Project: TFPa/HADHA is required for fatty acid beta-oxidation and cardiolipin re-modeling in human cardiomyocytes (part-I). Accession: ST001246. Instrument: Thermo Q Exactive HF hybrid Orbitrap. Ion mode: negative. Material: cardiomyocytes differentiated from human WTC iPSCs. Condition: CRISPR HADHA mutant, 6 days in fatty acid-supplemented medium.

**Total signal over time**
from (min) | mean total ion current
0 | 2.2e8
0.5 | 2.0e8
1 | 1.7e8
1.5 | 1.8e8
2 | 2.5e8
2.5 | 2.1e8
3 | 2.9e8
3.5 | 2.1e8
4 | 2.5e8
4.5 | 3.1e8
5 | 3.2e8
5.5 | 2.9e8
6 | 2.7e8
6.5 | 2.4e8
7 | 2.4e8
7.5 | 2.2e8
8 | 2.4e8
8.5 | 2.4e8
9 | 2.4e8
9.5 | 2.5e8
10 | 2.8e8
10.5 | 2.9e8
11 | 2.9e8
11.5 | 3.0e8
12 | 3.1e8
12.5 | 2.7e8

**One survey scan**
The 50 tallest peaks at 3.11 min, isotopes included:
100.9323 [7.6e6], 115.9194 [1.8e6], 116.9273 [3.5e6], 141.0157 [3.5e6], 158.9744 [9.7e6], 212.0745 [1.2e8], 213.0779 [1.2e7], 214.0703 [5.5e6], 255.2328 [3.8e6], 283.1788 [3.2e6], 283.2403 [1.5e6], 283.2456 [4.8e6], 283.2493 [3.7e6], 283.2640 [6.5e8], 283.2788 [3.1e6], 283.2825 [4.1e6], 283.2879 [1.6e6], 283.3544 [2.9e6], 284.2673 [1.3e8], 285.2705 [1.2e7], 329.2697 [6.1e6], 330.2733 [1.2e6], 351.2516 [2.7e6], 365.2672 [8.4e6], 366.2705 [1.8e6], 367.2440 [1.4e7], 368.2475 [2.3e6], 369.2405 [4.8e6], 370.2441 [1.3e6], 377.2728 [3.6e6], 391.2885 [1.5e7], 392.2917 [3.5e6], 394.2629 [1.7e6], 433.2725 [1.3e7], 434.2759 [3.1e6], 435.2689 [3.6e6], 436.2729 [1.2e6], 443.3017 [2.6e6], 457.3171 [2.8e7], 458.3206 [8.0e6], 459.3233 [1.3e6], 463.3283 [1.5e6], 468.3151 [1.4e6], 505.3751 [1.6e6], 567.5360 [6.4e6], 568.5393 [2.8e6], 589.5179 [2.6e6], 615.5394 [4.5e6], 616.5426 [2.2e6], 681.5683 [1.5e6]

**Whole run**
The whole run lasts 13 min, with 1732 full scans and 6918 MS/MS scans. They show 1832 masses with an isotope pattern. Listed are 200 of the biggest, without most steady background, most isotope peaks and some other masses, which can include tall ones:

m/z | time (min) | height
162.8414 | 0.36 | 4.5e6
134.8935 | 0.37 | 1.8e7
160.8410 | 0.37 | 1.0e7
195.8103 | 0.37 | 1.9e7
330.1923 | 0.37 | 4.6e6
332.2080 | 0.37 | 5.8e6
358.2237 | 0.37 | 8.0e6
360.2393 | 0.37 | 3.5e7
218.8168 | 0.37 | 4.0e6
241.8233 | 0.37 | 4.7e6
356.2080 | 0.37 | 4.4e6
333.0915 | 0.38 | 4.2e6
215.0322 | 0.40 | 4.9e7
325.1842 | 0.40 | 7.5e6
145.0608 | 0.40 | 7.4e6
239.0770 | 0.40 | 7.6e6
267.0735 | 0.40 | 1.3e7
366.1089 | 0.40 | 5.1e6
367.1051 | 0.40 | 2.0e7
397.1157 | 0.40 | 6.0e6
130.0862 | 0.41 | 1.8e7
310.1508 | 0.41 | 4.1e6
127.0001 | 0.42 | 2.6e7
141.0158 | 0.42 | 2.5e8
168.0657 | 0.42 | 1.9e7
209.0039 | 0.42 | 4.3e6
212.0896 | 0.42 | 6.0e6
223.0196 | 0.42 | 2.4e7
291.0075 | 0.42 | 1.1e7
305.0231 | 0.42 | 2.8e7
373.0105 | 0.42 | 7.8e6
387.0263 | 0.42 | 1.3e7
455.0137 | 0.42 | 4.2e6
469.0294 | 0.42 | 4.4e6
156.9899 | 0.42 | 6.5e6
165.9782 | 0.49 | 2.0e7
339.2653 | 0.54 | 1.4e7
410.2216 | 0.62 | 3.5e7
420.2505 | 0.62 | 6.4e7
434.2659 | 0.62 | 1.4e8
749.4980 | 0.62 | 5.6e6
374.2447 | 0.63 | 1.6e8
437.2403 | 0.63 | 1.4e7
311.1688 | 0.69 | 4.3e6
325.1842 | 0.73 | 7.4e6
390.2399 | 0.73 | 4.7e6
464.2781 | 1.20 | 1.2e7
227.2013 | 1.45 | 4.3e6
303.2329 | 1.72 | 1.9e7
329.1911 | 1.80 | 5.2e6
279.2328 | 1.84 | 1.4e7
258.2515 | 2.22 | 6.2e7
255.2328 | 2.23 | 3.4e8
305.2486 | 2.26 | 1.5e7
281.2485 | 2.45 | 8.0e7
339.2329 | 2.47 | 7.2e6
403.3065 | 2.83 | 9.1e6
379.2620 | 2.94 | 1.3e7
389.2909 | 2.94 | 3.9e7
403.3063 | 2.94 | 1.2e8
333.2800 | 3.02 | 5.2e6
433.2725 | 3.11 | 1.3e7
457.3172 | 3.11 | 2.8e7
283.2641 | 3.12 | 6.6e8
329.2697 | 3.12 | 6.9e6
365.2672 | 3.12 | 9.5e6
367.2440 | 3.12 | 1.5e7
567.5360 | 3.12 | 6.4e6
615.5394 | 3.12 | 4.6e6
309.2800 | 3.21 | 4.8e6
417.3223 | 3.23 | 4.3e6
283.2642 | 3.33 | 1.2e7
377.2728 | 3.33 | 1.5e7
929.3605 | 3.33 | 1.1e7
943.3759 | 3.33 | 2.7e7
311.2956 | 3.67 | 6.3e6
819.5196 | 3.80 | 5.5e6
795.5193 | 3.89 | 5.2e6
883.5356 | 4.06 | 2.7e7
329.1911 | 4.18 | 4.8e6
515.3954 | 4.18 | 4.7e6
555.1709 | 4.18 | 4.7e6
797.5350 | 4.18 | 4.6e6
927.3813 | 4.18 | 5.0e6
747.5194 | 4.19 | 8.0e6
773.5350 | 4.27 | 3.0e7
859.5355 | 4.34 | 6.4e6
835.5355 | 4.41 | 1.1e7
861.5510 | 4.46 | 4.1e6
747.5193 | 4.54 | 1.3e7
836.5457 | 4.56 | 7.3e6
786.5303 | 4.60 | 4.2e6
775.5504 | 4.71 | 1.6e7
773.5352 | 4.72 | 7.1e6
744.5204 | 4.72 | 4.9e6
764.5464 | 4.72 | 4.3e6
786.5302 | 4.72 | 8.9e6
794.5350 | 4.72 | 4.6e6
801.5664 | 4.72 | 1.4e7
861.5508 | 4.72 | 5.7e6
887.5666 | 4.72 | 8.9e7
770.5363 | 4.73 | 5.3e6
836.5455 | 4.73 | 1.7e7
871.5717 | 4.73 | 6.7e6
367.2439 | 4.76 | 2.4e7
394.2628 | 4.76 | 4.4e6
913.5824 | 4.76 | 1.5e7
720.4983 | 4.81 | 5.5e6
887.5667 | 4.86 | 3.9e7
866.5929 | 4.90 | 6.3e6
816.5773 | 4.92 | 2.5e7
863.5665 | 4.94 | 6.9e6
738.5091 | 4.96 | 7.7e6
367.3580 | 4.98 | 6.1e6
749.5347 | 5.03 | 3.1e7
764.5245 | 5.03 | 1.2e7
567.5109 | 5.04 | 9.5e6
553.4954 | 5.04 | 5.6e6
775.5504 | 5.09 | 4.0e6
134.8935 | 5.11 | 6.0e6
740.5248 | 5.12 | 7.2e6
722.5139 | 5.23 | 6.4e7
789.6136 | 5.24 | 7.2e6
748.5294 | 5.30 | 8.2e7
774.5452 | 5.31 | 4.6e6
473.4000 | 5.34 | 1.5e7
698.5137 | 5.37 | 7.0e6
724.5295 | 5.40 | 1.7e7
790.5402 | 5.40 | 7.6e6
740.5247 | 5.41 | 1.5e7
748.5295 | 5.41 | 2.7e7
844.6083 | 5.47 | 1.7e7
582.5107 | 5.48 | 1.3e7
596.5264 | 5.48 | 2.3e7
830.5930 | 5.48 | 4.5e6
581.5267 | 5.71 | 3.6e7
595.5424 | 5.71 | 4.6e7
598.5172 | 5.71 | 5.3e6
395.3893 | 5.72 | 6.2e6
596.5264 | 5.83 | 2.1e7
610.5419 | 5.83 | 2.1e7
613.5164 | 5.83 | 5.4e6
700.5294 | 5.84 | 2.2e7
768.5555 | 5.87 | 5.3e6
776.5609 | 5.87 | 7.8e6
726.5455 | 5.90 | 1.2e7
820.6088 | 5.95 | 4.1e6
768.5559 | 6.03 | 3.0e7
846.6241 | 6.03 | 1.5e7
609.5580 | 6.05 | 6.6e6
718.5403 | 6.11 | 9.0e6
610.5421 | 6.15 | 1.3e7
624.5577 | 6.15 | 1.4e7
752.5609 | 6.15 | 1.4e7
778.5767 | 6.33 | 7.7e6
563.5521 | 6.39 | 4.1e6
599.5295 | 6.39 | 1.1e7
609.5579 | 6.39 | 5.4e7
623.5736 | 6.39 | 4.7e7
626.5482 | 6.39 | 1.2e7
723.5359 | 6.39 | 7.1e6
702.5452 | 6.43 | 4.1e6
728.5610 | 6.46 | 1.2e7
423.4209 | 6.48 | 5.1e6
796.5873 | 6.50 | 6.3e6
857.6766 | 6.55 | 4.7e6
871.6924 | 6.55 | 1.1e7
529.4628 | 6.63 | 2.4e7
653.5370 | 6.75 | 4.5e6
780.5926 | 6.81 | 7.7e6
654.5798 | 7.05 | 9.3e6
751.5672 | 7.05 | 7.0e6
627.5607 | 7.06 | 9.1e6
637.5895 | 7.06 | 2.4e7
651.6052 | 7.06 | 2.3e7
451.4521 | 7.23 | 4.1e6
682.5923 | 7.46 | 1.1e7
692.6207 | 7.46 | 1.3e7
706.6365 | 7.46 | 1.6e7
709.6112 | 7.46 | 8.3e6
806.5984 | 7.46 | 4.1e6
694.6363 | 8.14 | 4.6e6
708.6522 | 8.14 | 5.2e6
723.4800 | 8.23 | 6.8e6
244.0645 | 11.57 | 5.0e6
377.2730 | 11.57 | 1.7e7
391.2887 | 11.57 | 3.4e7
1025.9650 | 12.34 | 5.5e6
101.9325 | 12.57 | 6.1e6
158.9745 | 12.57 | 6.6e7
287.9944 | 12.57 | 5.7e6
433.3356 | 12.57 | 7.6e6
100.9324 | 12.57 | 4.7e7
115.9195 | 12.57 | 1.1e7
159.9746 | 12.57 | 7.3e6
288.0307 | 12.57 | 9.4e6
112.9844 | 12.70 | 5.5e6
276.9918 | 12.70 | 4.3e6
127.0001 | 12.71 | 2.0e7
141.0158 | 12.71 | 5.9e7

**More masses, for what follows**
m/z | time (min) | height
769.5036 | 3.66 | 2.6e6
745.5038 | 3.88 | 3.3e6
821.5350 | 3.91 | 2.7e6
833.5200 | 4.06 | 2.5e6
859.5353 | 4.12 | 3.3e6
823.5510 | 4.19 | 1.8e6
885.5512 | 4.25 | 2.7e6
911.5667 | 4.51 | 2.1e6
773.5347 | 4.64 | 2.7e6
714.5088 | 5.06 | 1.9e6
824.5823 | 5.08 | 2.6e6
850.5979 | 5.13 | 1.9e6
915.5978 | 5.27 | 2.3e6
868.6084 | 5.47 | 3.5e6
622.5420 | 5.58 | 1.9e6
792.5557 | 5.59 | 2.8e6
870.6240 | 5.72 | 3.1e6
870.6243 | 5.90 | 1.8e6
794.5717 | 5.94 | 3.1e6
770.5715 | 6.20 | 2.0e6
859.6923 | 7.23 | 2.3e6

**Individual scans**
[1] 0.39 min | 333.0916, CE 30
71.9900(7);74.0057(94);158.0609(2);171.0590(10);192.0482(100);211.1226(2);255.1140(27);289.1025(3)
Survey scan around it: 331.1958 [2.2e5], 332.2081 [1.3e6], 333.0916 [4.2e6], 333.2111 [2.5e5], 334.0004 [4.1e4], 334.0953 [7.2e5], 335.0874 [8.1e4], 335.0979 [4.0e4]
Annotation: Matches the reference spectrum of Penicillin G. Formula C16H18N2O4S, ion [M-H]-, structure CC1(C)SC2C(NC(=O)Cc3ccccc3)C(=O)N2C1C(=O)O. Stereochemistry is not determined.
Peak assignments: 158.0609 C10H8NO-; 171.0590 C7H11N2OS-; 192.0482 C10H10NOS-; 255.1140 C15H15N2O2-; 289.1025 C15H17N2O2S-

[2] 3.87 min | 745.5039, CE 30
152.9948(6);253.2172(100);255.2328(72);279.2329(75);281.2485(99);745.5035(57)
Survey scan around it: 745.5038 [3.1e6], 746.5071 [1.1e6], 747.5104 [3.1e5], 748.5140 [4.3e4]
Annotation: Level 3: PG 34:2 | C40H75O10P | [M-H]-.
Peak assignments: 152.9948 C3H6O5P-; 253.2172 C16H29O2-; 255.2328 C16H31O2-; 279.2329 C18H31O2-; 281.2485 C18H33O2-; 745.5035 precursor

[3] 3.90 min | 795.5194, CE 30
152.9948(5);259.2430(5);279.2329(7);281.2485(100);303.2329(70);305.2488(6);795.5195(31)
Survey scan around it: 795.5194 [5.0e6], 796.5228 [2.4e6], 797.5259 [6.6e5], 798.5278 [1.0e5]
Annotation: The fragments point to phosphatidylglycerol (or its isomer BMP): PG 18:1_20:4, C44H77O10P, [M-H]-.
Peak assignments: 259.2430 C19H31-; 279.2329 C18H31O2-; 281.2485 C18H33O2-; 303.2329 C20H31O2-; 305.2488 C20H33O2-; 795.5195 precursor

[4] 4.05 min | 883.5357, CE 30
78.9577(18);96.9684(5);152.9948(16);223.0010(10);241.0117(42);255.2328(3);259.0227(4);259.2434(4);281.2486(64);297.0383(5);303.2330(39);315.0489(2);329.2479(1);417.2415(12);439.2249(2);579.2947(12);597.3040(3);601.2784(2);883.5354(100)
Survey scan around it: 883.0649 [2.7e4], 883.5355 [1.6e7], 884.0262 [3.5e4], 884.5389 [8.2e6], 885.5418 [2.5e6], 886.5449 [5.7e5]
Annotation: The fragments point to phosphatidylinositol: PI 18:1_20:4, C47H81O13P, [M-H]-. Double-bond positions are not determined.
Peak assignments: 152.9948 C3H6O5P-; 223.0010 C6H8O7P-; 241.0117 C6H10O8P-; 255.2328 C16H31O2-; 259.0227 C6H12O9P-; 259.2434 C19H31-; 281.2486 C18H33O2-; 297.0383 C9H14O9P-; 303.2330 C20H31O2-; 417.2415 C21H38O6P-; 579.2947 C27H48O11P-; 597.3040 C27H50O12P-; 883.5354 precursor

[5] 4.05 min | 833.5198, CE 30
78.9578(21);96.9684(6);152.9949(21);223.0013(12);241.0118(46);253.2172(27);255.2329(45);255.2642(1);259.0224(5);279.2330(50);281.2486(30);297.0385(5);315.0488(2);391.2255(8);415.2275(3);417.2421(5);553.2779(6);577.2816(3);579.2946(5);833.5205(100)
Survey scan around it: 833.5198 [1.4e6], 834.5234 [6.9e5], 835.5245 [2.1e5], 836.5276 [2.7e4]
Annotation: PI 34:2, C43H79O13P, [M-H]-; phosphatidylinositol by its class-specific fragments. Sum composition; the individual chains are not resolved.
Peak assignments: 152.9949 C3H6O5P-; 223.0013 C6H8O7P-; 241.0118 C6H10O8P-; 253.2172 C16H29O2-; 255.2329 C16H31O2-; 259.0224 C6H12O9P-; 279.2330 C18H31O2-; 281.2486 C18H33O2-; 297.0385 C9H14O9P-; 315.0488 C9H16O10P-; 391.2255 C19H36O6P-; 415.2275 C28H31O3-; 417.2421 C21H38O6P-; 553.2779 C25H46O11P-; 579.2946 C27H48O11P-; 833.5205 precursor

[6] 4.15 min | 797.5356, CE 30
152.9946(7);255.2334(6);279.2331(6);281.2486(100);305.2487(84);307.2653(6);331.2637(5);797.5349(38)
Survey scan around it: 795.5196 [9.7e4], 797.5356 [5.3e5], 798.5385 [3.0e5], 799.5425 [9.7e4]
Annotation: [M-H]- of PG 18:1_20:3, C44H79O10P (rule-based lipid annotation).
Peak assignments: 255.2334 C16H31O2-; 279.2331 C18H31O2-; 281.2486 C18H33O2-; 305.2487 C20H33O2-; 331.2637 C22H35O2-; 797.5349 precursor

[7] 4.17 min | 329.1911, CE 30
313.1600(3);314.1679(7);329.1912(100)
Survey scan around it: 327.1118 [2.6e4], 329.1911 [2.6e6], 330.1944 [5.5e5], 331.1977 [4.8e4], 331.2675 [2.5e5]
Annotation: [M-H]- of C24H26O; best candidate, uncertain: 2,4-Bis(1-methyl-1-phenylethyl)phenol, CC(C)(c1ccccc1)c1ccc(O)c(C(C)(C)c2ccccc2)c1. This scan alone may not settle the call.
Structure candidates for C24H26O [M-H]-, most likely first: 2,4-Bis(1-methyl-1-phenylethyl)phenol, CC(C)(c1ccccc1)c1ccc(O)c(C(C)(C)c2ccccc2)c1, p=0.60; other, p=0.40
Peak assignments: 313.1600 C23H21O-; 314.1679 C23H22O-•; 329.1912 precursor

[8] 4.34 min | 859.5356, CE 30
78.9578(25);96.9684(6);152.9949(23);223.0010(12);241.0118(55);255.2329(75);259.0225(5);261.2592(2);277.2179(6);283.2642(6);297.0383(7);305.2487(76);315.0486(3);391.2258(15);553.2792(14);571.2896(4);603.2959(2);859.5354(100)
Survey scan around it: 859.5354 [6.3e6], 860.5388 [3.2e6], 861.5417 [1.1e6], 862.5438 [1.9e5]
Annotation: Lipid: PI 16:0_20:3 (C45H81O13P, [M-H]-).
Peak assignments: 152.9949 C3H6O5P-; 223.0010 C6H8O7P-; 241.0118 C6H10O8P-; 255.2329 C16H31O2-; 259.0225 C6H12O9P-; 277.2179 C18H29O2-; 283.2642 C18H35O2-; 297.0383 C9H14O9P-; 305.2487 C20H33O2-; 391.2258 C19H36O6P-; 553.2792 C25H46O11P-; 571.2896 C25H48O12P-; 859.5354 precursor

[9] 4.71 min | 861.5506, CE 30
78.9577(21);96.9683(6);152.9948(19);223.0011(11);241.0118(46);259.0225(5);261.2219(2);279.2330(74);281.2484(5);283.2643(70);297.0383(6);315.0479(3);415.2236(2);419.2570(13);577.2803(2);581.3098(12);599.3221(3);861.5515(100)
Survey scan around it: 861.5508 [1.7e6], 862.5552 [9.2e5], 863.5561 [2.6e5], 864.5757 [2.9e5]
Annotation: The fragments point to phosphatidylinositol: PI 18:0_18:2, C45H83O13P, [M-H]-. Double-bond positions are not determined.
Peak assignments: 152.9948 C3H6O5P-; 223.0011 C6H8O7P-; 241.0118 C6H10O8P-; 259.0225 C6H12O9P-; 279.2330 C18H31O2-; 281.2484 C18H33O2-; 283.2643 C18H35O2-; 297.0383 C9H14O9P-; 419.2570 C21H40O6P-; 581.3098 C27H50O11P-; 861.5515 precursor

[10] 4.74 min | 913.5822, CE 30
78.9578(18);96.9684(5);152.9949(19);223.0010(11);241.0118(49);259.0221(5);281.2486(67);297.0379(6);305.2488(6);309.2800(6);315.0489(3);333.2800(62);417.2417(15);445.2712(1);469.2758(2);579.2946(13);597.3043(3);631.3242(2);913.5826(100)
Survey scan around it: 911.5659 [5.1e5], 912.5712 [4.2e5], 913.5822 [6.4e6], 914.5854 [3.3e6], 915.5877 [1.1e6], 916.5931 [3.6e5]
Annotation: phosphatidylinositol; PI 18:1_22:3; C49H87O13P; [M-H]-. Chain lengths come from the fragments; sn-positions and double-bond positions are open.
Peak assignments: 152.9949 C3H6O5P-; 223.0010 C6H8O7P-; 241.0118 C6H10O8P-; 259.0221 C6H12O9P-; 281.2486 C18H33O2-; 297.0379 C9H14O9P-; 305.2488 C20H33O2-; 309.2800 C20H37O2-; 315.0489 C9H16O10P-; 333.2800 C22H37O2-; 417.2417 C21H38O6P-; 579.2946 C27H48O11P-; 597.3043 C27H50O12P-; 913.5826 precursor

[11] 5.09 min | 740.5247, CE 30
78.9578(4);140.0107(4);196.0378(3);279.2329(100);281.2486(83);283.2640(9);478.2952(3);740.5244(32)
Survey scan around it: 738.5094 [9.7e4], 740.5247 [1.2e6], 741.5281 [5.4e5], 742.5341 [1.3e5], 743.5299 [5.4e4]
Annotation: [M-H]- of PE 18:1_18:2, C41H76NO8P (rule-based lipid annotation). Double-bond positions are not determined.
Peak assignments: 279.2329 C18H31O2-; 281.2486 C18H33O2-; 283.2640 C18H35O2-; 740.5244 precursor

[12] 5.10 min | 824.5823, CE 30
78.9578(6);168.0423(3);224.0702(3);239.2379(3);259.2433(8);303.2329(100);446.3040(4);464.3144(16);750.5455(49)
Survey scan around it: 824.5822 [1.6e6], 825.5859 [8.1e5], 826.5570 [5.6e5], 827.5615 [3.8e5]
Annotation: Tentatively the lipid PC O-36:5 (C44H80NO7P, [M+CH3COO]-).
Peak assignments: 259.2433 C19H31-; 303.2329 C20H31O2-; 446.3040 C23H45NO5P-; 464.3144 C23H47NO6P-; 750.5455 C43H77NO7P-

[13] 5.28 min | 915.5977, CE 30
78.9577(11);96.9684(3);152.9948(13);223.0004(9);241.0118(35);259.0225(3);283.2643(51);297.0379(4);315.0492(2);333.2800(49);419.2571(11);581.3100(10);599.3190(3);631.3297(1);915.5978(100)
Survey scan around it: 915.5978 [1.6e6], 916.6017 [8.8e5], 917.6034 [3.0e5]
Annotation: Lipid: PI 18:0_22:3 (C49H89O13P, [M-H]-).
Peak assignments: 152.9948 C3H6O5P-; 223.0004 C6H8O7P-; 241.0118 C6H10O8P-; 259.0225 C6H12O9P-; 283.2643 C18H35O2-; 297.0379 C9H14O9P-; 315.0492 C9H16O10P-; 333.2800 C22H37O2-; 419.2571 C21H40O6P-; 581.3100 C27H50O11P-; 599.3190 C27H52O12P-; 915.5978 precursor

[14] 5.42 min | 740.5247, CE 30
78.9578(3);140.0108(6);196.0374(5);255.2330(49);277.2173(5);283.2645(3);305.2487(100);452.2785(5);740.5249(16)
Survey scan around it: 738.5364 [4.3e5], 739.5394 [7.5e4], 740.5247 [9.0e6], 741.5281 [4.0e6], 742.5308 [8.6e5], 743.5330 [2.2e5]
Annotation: PE 16:0_20:3, C41H76NO8P, [M-H]-; phosphatidylethanolamine by its class-specific fragments.
Peak assignments: 140.0108 C2H7NO4P-; 196.0374 C5H11NO5P-; 255.2330 C16H31O2-; 277.2173 C18H29O2-; 305.2487 C20H33O2-; 452.2785 C21H43NO7P-; 740.5249 precursor

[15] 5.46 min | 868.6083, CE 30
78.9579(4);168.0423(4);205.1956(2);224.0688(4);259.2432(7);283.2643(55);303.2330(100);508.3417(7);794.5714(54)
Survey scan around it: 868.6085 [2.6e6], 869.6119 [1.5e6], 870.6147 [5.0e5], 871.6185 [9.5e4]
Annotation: Level 3: PC 18:0_20:4 | C46H84NO8P | [M+CH3COO]-. Double-bond positions are not determined.
Peak assignments: 168.0423 C4H11NO4P-; 224.0688 C7H15NO5P-; 259.2432 C19H31-; 283.2643 C18H35O2-; 303.2330 C20H31O2-; 508.3417 C25H51NO7P-; 794.5714 C45H81NO8P-

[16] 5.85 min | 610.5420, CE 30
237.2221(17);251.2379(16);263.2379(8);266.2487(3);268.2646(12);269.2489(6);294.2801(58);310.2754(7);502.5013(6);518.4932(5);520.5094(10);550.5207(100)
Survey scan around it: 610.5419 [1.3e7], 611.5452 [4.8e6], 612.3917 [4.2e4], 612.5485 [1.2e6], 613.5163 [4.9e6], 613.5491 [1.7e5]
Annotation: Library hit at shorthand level: Cer 35:1;O2 | C35H69NO3 | [M+CH3COO]-.
Peak assignments: 237.2221 C16H29O-; 251.2379 C17H31O-; 263.2379 C18H31O-; 268.2646 C17H34NO-; 269.2489 C17H33O2-; 294.2801 C19H36NO-; 518.4932 C34H64NO2-; 550.5207 C35H68NO3-

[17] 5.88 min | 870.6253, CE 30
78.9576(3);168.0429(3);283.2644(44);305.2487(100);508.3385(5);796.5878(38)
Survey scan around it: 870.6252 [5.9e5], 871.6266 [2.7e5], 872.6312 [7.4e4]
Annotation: The fragments point to phosphatidylcholine: PC 18:0_20:3, C46H86NO8P, [M+CH3COO]-. Double-bond positions are not determined.
Peak assignments: 283.2644 C18H35O2-; 305.2487 C20H33O2-; 796.5878 C45H83NO8P-

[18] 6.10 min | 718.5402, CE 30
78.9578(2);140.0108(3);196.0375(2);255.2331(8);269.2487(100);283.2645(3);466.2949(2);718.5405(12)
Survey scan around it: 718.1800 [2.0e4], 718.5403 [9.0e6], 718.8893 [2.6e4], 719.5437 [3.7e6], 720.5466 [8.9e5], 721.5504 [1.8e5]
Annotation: phosphatidylethanolamine; PE 17:0_17:0; C39H78NO8P; [M-H]-.
Peak assignments: 255.2331 C16H31O2-; 269.2487 C17H33O2-; 718.5405 precursor

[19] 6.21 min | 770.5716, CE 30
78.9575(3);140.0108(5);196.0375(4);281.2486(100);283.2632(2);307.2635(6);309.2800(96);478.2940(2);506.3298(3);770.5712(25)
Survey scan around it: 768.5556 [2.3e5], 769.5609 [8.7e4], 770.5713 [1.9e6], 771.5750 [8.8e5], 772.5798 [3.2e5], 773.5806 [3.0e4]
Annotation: phosphatidylethanolamine; PE 18:1_20:1; C43H82NO8P; [M-H]-.
Peak assignments: 140.0108 C2H7NO4P-; 281.2486 C18H33O2-; 307.2635 C20H35O2-; 309.2800 C20H37O2-; 770.5712 precursor

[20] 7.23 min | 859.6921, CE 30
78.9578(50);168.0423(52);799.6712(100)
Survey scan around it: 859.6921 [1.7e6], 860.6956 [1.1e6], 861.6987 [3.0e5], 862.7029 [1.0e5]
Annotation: Level 3: SM 42:1;O2 | C47H95N2O6P | [M+HCOO]-. Sum composition; the individual chains are not resolved.
Peak assignments: 168.0423 C4H11NO4P-; 799.6712 C46H92N2O6P-

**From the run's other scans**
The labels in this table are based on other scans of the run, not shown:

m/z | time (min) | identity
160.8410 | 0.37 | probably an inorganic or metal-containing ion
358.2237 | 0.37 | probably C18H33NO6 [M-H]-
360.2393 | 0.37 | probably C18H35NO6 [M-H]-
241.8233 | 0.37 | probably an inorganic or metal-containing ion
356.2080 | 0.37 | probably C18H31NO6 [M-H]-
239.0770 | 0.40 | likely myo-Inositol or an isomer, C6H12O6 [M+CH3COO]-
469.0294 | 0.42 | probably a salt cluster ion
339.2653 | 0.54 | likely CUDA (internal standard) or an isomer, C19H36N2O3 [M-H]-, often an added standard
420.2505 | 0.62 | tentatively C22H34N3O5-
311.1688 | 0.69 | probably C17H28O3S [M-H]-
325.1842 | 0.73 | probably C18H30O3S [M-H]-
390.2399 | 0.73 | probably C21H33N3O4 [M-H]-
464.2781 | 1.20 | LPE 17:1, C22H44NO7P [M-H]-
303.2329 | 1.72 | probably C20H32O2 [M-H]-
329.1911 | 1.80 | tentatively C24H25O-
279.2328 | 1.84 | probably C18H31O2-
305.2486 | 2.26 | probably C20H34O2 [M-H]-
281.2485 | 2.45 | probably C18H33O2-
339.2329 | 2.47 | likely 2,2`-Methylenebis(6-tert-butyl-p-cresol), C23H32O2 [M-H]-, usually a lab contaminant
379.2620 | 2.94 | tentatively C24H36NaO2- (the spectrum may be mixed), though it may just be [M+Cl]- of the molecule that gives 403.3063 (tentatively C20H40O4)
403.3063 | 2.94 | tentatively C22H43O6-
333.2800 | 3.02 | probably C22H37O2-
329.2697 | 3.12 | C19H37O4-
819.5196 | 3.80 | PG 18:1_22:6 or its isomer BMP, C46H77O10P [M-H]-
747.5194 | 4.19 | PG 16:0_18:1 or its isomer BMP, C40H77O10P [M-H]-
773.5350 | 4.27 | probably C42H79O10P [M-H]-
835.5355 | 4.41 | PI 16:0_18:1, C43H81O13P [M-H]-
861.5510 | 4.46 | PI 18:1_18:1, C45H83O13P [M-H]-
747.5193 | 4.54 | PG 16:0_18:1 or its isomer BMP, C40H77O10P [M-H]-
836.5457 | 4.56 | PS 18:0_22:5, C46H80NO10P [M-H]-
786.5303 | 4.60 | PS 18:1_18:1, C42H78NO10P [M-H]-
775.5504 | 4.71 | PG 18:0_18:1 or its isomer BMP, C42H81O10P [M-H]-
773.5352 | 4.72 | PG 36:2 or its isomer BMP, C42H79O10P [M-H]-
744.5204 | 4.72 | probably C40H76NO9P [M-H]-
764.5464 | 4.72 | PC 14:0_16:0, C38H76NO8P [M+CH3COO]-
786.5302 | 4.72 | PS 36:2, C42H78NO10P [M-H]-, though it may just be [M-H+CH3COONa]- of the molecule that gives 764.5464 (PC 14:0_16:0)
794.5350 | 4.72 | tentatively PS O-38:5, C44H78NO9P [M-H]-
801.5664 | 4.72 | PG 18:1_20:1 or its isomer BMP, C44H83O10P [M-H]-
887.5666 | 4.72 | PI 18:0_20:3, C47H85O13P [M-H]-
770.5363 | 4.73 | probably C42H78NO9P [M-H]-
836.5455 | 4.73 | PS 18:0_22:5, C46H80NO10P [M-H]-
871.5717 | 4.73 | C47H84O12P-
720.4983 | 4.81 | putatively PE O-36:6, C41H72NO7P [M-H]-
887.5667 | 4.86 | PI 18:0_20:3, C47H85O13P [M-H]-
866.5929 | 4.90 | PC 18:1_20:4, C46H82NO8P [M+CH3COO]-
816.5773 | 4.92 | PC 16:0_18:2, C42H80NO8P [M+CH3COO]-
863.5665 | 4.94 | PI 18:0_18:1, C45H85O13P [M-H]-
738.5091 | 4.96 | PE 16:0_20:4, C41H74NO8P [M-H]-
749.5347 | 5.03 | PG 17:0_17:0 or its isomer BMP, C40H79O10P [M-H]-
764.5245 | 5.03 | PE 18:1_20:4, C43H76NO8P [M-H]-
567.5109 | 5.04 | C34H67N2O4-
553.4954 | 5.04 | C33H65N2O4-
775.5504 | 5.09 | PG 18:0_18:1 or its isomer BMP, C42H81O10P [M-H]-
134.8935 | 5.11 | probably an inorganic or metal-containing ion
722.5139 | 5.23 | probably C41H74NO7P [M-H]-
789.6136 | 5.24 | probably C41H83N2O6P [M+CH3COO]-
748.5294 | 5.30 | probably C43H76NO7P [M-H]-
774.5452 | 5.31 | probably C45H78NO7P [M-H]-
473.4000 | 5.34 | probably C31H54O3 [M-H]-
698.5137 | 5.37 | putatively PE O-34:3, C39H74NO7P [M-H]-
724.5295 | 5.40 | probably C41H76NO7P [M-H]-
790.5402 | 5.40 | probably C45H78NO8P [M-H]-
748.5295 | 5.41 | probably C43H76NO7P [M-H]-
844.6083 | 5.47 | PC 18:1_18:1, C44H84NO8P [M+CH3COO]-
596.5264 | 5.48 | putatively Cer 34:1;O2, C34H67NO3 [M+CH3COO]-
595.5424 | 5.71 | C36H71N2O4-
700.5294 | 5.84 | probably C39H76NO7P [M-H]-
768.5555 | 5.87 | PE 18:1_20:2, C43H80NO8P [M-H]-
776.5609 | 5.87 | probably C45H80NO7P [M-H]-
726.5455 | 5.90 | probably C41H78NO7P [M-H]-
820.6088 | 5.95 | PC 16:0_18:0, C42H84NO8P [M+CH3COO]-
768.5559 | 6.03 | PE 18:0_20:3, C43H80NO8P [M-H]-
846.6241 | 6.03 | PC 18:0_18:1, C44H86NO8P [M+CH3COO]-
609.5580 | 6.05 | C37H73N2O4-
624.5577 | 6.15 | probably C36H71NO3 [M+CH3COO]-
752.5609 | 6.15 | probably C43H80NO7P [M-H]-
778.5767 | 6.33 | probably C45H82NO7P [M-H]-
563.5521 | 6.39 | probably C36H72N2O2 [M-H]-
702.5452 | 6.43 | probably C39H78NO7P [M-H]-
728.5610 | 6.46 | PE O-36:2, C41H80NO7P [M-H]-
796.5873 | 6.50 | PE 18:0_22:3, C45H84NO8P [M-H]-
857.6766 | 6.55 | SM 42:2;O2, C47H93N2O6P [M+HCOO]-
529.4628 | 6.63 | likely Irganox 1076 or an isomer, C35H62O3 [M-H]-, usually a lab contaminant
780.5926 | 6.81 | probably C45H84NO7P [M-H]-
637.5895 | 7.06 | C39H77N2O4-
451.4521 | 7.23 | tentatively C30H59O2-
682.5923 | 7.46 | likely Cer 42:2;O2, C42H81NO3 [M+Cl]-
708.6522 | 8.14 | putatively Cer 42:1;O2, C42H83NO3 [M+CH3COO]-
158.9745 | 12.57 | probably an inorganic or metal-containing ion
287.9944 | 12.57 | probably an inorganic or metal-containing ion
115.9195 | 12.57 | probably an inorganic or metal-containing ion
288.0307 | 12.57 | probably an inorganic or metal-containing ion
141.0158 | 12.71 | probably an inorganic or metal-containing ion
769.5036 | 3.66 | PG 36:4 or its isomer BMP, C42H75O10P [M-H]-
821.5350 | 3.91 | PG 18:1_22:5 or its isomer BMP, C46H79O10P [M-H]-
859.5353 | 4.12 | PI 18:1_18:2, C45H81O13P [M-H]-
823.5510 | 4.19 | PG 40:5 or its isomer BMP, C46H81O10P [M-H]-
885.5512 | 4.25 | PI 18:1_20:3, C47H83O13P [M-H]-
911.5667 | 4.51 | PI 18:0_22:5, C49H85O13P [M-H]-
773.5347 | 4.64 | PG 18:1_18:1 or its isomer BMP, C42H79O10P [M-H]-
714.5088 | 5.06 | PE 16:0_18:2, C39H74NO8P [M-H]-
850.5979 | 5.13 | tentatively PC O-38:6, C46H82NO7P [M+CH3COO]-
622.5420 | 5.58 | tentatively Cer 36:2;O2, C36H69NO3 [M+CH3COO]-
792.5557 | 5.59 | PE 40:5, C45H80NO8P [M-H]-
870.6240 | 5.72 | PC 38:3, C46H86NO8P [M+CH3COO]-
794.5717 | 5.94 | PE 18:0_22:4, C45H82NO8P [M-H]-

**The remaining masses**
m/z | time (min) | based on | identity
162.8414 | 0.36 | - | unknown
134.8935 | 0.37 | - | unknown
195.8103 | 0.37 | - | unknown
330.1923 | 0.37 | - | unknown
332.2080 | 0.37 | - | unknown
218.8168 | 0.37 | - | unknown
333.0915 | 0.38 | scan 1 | putatively Penicillin G, C16H18N2O4S [M-H]-
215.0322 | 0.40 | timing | probably [M+Cl]- of the molecule that gives 239.0770 (likely myo-Inositol or an isomer)
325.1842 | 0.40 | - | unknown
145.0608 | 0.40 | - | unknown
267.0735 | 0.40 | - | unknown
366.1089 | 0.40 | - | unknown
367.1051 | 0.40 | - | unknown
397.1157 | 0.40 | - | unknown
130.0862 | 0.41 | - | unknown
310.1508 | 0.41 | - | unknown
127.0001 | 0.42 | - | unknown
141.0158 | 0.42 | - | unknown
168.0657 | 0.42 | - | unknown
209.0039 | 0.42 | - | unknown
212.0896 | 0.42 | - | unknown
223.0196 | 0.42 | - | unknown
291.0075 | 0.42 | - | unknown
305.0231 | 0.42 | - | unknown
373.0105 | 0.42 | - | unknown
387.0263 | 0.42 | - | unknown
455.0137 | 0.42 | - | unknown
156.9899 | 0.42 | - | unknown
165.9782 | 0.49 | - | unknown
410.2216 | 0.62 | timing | probably [M+Cl]- of the molecule that gives 420.2505 (tentatively C21H33N3O3)
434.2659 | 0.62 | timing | probably [M+CH3COO]- of the molecule that gives 420.2505 (tentatively C21H33N3O3)
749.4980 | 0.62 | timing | probably [2M-H]- of the molecule that gives 420.2505 (tentatively C21H33N3O3)
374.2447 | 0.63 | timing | probably [M-H]- of the molecule that gives 420.2505 (tentatively C21H33N3O3)
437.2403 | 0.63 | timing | probably [M+NO3]- of the molecule that gives 420.2505 (tentatively C21H33N3O3)
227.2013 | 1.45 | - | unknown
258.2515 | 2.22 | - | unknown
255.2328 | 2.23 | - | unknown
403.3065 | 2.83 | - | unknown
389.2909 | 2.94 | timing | probably [M+HCOO]- of the molecule that gives 403.3063 (tentatively C20H40O4)
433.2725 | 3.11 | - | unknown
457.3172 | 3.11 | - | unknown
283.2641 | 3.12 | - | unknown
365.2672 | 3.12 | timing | probably [M-H+CH3COONa]- of the molecule that gives 329.2697 (C18H36O2)
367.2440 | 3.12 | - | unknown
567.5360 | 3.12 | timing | probably [2M-H]- of the molecule that gives 329.2697 (C18H36O2)
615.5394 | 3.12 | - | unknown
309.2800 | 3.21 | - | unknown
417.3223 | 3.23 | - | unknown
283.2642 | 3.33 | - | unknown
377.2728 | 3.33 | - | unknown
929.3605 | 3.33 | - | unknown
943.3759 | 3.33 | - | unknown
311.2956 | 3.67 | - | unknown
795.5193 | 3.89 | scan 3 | PG 18:1_20:4 or its isomer BMP, C44H77O10P [M-H]-
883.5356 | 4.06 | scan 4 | PI 18:1_20:4, C47H81O13P [M-H]-
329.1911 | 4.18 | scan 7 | tentatively 2,4-Bis(1-methyl-1-phenylethyl)phenol, C24H26O [M-H]-
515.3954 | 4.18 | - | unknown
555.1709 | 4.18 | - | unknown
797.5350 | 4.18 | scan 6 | PG 18:1_20:3 or its isomer BMP, C44H79O10P [M-H]-
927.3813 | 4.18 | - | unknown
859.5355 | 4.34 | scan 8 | PI 16:0_20:3, C45H81O13P [M-H]-
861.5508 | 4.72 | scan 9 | PI 18:0_18:2, C45H83O13P [M-H]-
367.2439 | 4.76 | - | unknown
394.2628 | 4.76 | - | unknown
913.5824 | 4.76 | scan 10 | PI 18:1_22:3, C49H87O13P [M-H]-
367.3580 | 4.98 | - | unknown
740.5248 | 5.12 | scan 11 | PE 18:1_18:2, C41H76NO8P [M-H]-
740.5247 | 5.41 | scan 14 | PE 16:0_20:3, C41H76NO8P [M-H]-
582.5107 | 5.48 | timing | probably [M+HCOO]- of the molecule that gives 596.5264 (putatively Cer 34:1;O2)
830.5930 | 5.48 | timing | probably [M+HCOO]- of the molecule that gives 844.6083 (PC 18:1_18:1)
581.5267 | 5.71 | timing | probably [M+HCOO]- of the molecule that gives 595.5424 (C34H68N2O2)
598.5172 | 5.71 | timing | probably [M+NO3]- of the molecule that gives 595.5424 (C34H68N2O2)
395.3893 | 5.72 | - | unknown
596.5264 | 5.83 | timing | probably [M+HCOO]- of the molecule that gives 610.5419 (putatively Cer 35:1;O2)
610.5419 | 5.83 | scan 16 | putatively Cer 35:1;O2, C35H69NO3 [M+CH3COO]-
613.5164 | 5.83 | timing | probably [M+NO3]- of the molecule that gives 610.5419 (putatively Cer 35:1;O2)
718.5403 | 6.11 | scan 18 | PE 17:0_17:0, C39H78NO8P [M-H]-
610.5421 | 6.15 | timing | probably [M+HCOO]- of the molecule that gives 624.5577 (C36H71NO3)
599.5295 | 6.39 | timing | probably [M+Cl]- of the molecule that gives 563.5521 (C36H72N2O2)
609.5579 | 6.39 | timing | probably [M+HCOO]- of the molecule that gives 563.5521 (C36H72N2O2)
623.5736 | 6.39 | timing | probably [M+CH3COO]- of the molecule that gives 563.5521 (C36H72N2O2)
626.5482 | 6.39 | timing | probably [M+NO3]- of the molecule that gives 563.5521 (C36H72N2O2)
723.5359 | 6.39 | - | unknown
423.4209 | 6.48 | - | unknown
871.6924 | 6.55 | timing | probably [M+CH3COO]- of the molecule that gives 857.6766 (SM 42:2;O2)
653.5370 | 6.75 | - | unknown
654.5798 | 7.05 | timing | probably [M+NO3]- of the molecule that gives 637.5895 (C38H76N2O2)
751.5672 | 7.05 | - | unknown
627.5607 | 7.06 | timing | probably [M+Cl]- of the molecule that gives 637.5895 (C38H76N2O2)
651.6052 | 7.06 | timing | probably [M+CH3COO]- of the molecule that gives 637.5895 (C38H76N2O2)
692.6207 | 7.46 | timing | probably [M+HCOO]- of the molecule that gives 682.5923 (likely Cer 42:2;O2)
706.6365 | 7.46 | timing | probably [M+CH3COO]- of the molecule that gives 682.5923 (likely Cer 42:2;O2)
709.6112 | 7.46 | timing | probably [M+NO3]- of the molecule that gives 682.5923 (likely Cer 42:2;O2)
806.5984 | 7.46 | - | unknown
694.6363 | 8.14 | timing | probably [M+HCOO]- of the molecule that gives 708.6522 (putatively Cer 42:1;O2)
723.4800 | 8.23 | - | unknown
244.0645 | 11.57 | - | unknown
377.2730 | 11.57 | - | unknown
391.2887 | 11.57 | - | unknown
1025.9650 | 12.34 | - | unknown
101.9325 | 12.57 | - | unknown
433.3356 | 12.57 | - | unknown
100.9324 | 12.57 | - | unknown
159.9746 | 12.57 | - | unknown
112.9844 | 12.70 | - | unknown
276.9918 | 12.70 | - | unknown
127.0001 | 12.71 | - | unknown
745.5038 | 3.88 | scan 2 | PG 34:2 or its isomer BMP, C40H75O10P [M-H]-
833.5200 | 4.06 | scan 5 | PI 34:2, C43H79O13P [M-H]-
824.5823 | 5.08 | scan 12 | tentatively PC O-36:5, C44H80NO7P [M+CH3COO]-
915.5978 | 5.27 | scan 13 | PI 18:0_22:3, C49H89O13P [M-H]-
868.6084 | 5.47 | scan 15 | PC 18:0_20:4, C46H84NO8P [M+CH3COO]-
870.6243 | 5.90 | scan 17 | PC 18:0_20:3, C46H86NO8P [M+CH3COO]-
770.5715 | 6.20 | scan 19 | PE 18:1_20:1, C43H82NO8P [M-H]-
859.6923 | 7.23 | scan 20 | SM 42:1;O2, C47H95N2O6P [M+HCOO]-

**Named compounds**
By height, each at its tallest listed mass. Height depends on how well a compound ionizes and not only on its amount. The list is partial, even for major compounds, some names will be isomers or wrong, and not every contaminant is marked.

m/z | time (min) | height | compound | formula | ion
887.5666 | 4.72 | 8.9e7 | PI 18:0_20:3 | C47H85O13P | [M-H]-
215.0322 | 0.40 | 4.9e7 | likely myo-Inositol or an isomer | C6H12O6 | probably [M+Cl]-
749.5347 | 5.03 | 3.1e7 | PG 17:0_17:0 or its isomer BMP | C40H79O10P | [M-H]-
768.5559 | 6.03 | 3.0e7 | PE 18:0_20:3 | C43H80NO8P | [M-H]-
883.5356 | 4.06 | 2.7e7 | PI 18:1_20:4 | C47H81O13P | [M-H]-
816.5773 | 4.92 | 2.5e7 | PC 16:0_18:2 | C42H80NO8P | [M+CH3COO]-
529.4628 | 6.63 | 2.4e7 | likely Irganox 1076 or an isomer, usually a lab contaminant | C35H62O3 | [M-H]-
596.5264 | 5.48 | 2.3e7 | putatively Cer 34:1;O2 | C34H67NO3 | [M+CH3COO]-
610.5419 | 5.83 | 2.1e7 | putatively Cer 35:1;O2 | C35H69NO3 | [M+CH3COO]-
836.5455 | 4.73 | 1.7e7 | PS 18:0_22:5 | C46H80NO10P | [M-H]-
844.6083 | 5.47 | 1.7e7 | PC 18:1_18:1 | C44H84NO8P | [M+CH3COO]-
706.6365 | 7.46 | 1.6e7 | likely Cer 42:2;O2 | C42H81NO3 | probably [M+CH3COO]-
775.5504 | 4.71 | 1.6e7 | PG 18:0_18:1 or its isomer BMP | C42H81O10P | [M-H]-
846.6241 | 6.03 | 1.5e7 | PC 18:0_18:1 | C44H86NO8P | [M+CH3COO]-
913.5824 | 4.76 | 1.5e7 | PI 18:1_22:3 | C49H87O13P | [M-H]-
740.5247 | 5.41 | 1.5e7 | PE 16:0_20:3 | C41H76NO8P | [M-H]-
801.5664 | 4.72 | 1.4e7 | PG 18:1_20:1 or its isomer BMP | C44H83O10P | [M-H]-
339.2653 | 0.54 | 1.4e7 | likely CUDA (internal standard) or an isomer, often an added standard | C19H36N2O3 | [M-H]-
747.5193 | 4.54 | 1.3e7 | PG 16:0_18:1 or its isomer BMP | C40H77O10P | [M-H]-
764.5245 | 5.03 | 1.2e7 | PE 18:1_20:4 | C43H76NO8P | [M-H]-
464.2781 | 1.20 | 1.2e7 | LPE 17:1 | C22H44NO7P | [M-H]-
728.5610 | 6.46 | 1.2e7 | PE O-36:2 | C41H80NO7P | [M-H]-
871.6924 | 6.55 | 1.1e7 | SM 42:2;O2 | C47H93N2O6P | probably [M+CH3COO]-
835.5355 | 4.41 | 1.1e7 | PI 16:0_18:1 | C43H81O13P | [M-H]-
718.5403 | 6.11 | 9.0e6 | PE 17:0_17:0 | C39H78NO8P | [M-H]-
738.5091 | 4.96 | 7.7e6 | PE 16:0_20:4 | C41H74NO8P | [M-H]-
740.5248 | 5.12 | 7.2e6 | PE 18:1_18:2 | C41H76NO8P | [M-H]-
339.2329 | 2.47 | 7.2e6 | likely 2,2`-Methylenebis(6-tert-butyl-p-cresol), usually a lab contaminant | C23H32O2 | [M-H]-
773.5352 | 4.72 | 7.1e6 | PG 36:2 or its isomer BMP | C42H79O10P | [M-H]-
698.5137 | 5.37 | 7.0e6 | putatively PE O-34:3 | C39H74NO7P | [M-H]-
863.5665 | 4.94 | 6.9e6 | PI 18:0_18:1 | C45H85O13P | [M-H]-
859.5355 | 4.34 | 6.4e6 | PI 16:0_20:3 | C45H81O13P | [M-H]-
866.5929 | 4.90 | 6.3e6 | PC 18:1_20:4 | C46H82NO8P | [M+CH3COO]-
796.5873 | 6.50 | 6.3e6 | PE 18:0_22:3 | C45H84NO8P | [M-H]-
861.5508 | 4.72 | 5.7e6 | PI 18:0_18:2 | C45H83O13P | [M-H]-
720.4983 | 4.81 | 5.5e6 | putatively PE O-36:6 | C41H72NO7P | [M-H]-
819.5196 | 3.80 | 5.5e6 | PG 18:1_22:6 or its isomer BMP | C46H77O10P | [M-H]-
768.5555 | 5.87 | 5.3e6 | PE 18:1_20:2 | C43H80NO8P | [M-H]-
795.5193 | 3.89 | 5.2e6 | PG 18:1_20:4 or its isomer BMP | C44H77O10P | [M-H]-
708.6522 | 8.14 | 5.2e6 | putatively Cer 42:1;O2 | C42H83NO3 | [M+CH3COO]-
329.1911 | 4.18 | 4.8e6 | tentatively 2,4-Bis(1-methyl-1-phenylethyl)phenol | C24H26O | [M-H]-
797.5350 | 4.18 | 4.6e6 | PG 18:1_20:3 or its isomer BMP | C44H79O10P | [M-H]-
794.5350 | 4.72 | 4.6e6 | tentatively PS O-38:5 | C44H78NO9P | [M-H]-
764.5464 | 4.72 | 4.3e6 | PC 14:0_16:0 | C38H76NO8P | [M+CH3COO]-
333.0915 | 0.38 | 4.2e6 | putatively Penicillin G | C16H18N2O4S | [M-H]-
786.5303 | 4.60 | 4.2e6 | PS 18:1_18:1 | C42H78NO10P | [M-H]-
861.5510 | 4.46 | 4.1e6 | PI 18:1_18:1 | C45H83O13P | [M-H]-
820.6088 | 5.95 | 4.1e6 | PC 16:0_18:0 | C42H84NO8P | [M+CH3COO]-
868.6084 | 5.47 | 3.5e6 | PC 18:0_20:4 | C46H84NO8P | [M+CH3COO]-
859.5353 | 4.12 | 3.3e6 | PI 18:1_18:2 | C45H81O13P | [M-H]-
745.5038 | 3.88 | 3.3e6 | PG 34:2 or its isomer BMP | C40H75O10P | [M-H]-
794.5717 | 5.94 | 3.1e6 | PE 18:0_22:4 | C45H82NO8P | [M-H]-
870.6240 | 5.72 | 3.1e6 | PC 38:3 | C46H86NO8P | [M+CH3COO]-
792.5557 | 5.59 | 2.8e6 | PE 40:5 | C45H80NO8P | [M-H]-
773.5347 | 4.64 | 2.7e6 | PG 18:1_18:1 or its isomer BMP | C42H79O10P | [M-H]-
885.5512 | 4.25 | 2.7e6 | PI 18:1_20:3 | C47H83O13P | [M-H]-
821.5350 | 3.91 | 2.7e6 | PG 18:1_22:5 or its isomer BMP | C46H79O10P | [M-H]-
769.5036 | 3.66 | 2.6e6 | PG 36:4 or its isomer BMP | C42H75O10P | [M-H]-
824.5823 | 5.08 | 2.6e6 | tentatively PC O-36:5 | C44H80NO7P | [M+CH3COO]-
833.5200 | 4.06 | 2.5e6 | PI 34:2 | C43H79O13P | [M-H]-
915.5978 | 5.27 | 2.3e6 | PI 18:0_22:3 | C49H89O13P | [M-H]-
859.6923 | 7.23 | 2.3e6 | SM 42:1;O2 | C47H95N2O6P | [M+HCOO]-
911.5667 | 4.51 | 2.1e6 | PI 18:0_22:5 | C49H85O13P | [M-H]-
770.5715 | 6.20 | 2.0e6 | PE 18:1_20:1 | C43H82NO8P | [M-H]-
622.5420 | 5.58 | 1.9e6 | tentatively Cer 36:2;O2 | C36H69NO3 | [M+CH3COO]-
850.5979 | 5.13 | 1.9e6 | tentatively PC O-38:6 | C46H82NO7P | [M+CH3COO]-
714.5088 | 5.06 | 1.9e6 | PE 16:0_18:2 | C39H74NO8P | [M-H]-
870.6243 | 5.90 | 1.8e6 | PC 18:0_20:3 | C46H86NO8P | [M+CH3COO]-
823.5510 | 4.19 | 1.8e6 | PG 40:5 or its isomer BMP | C46H81O10P | [M-H]-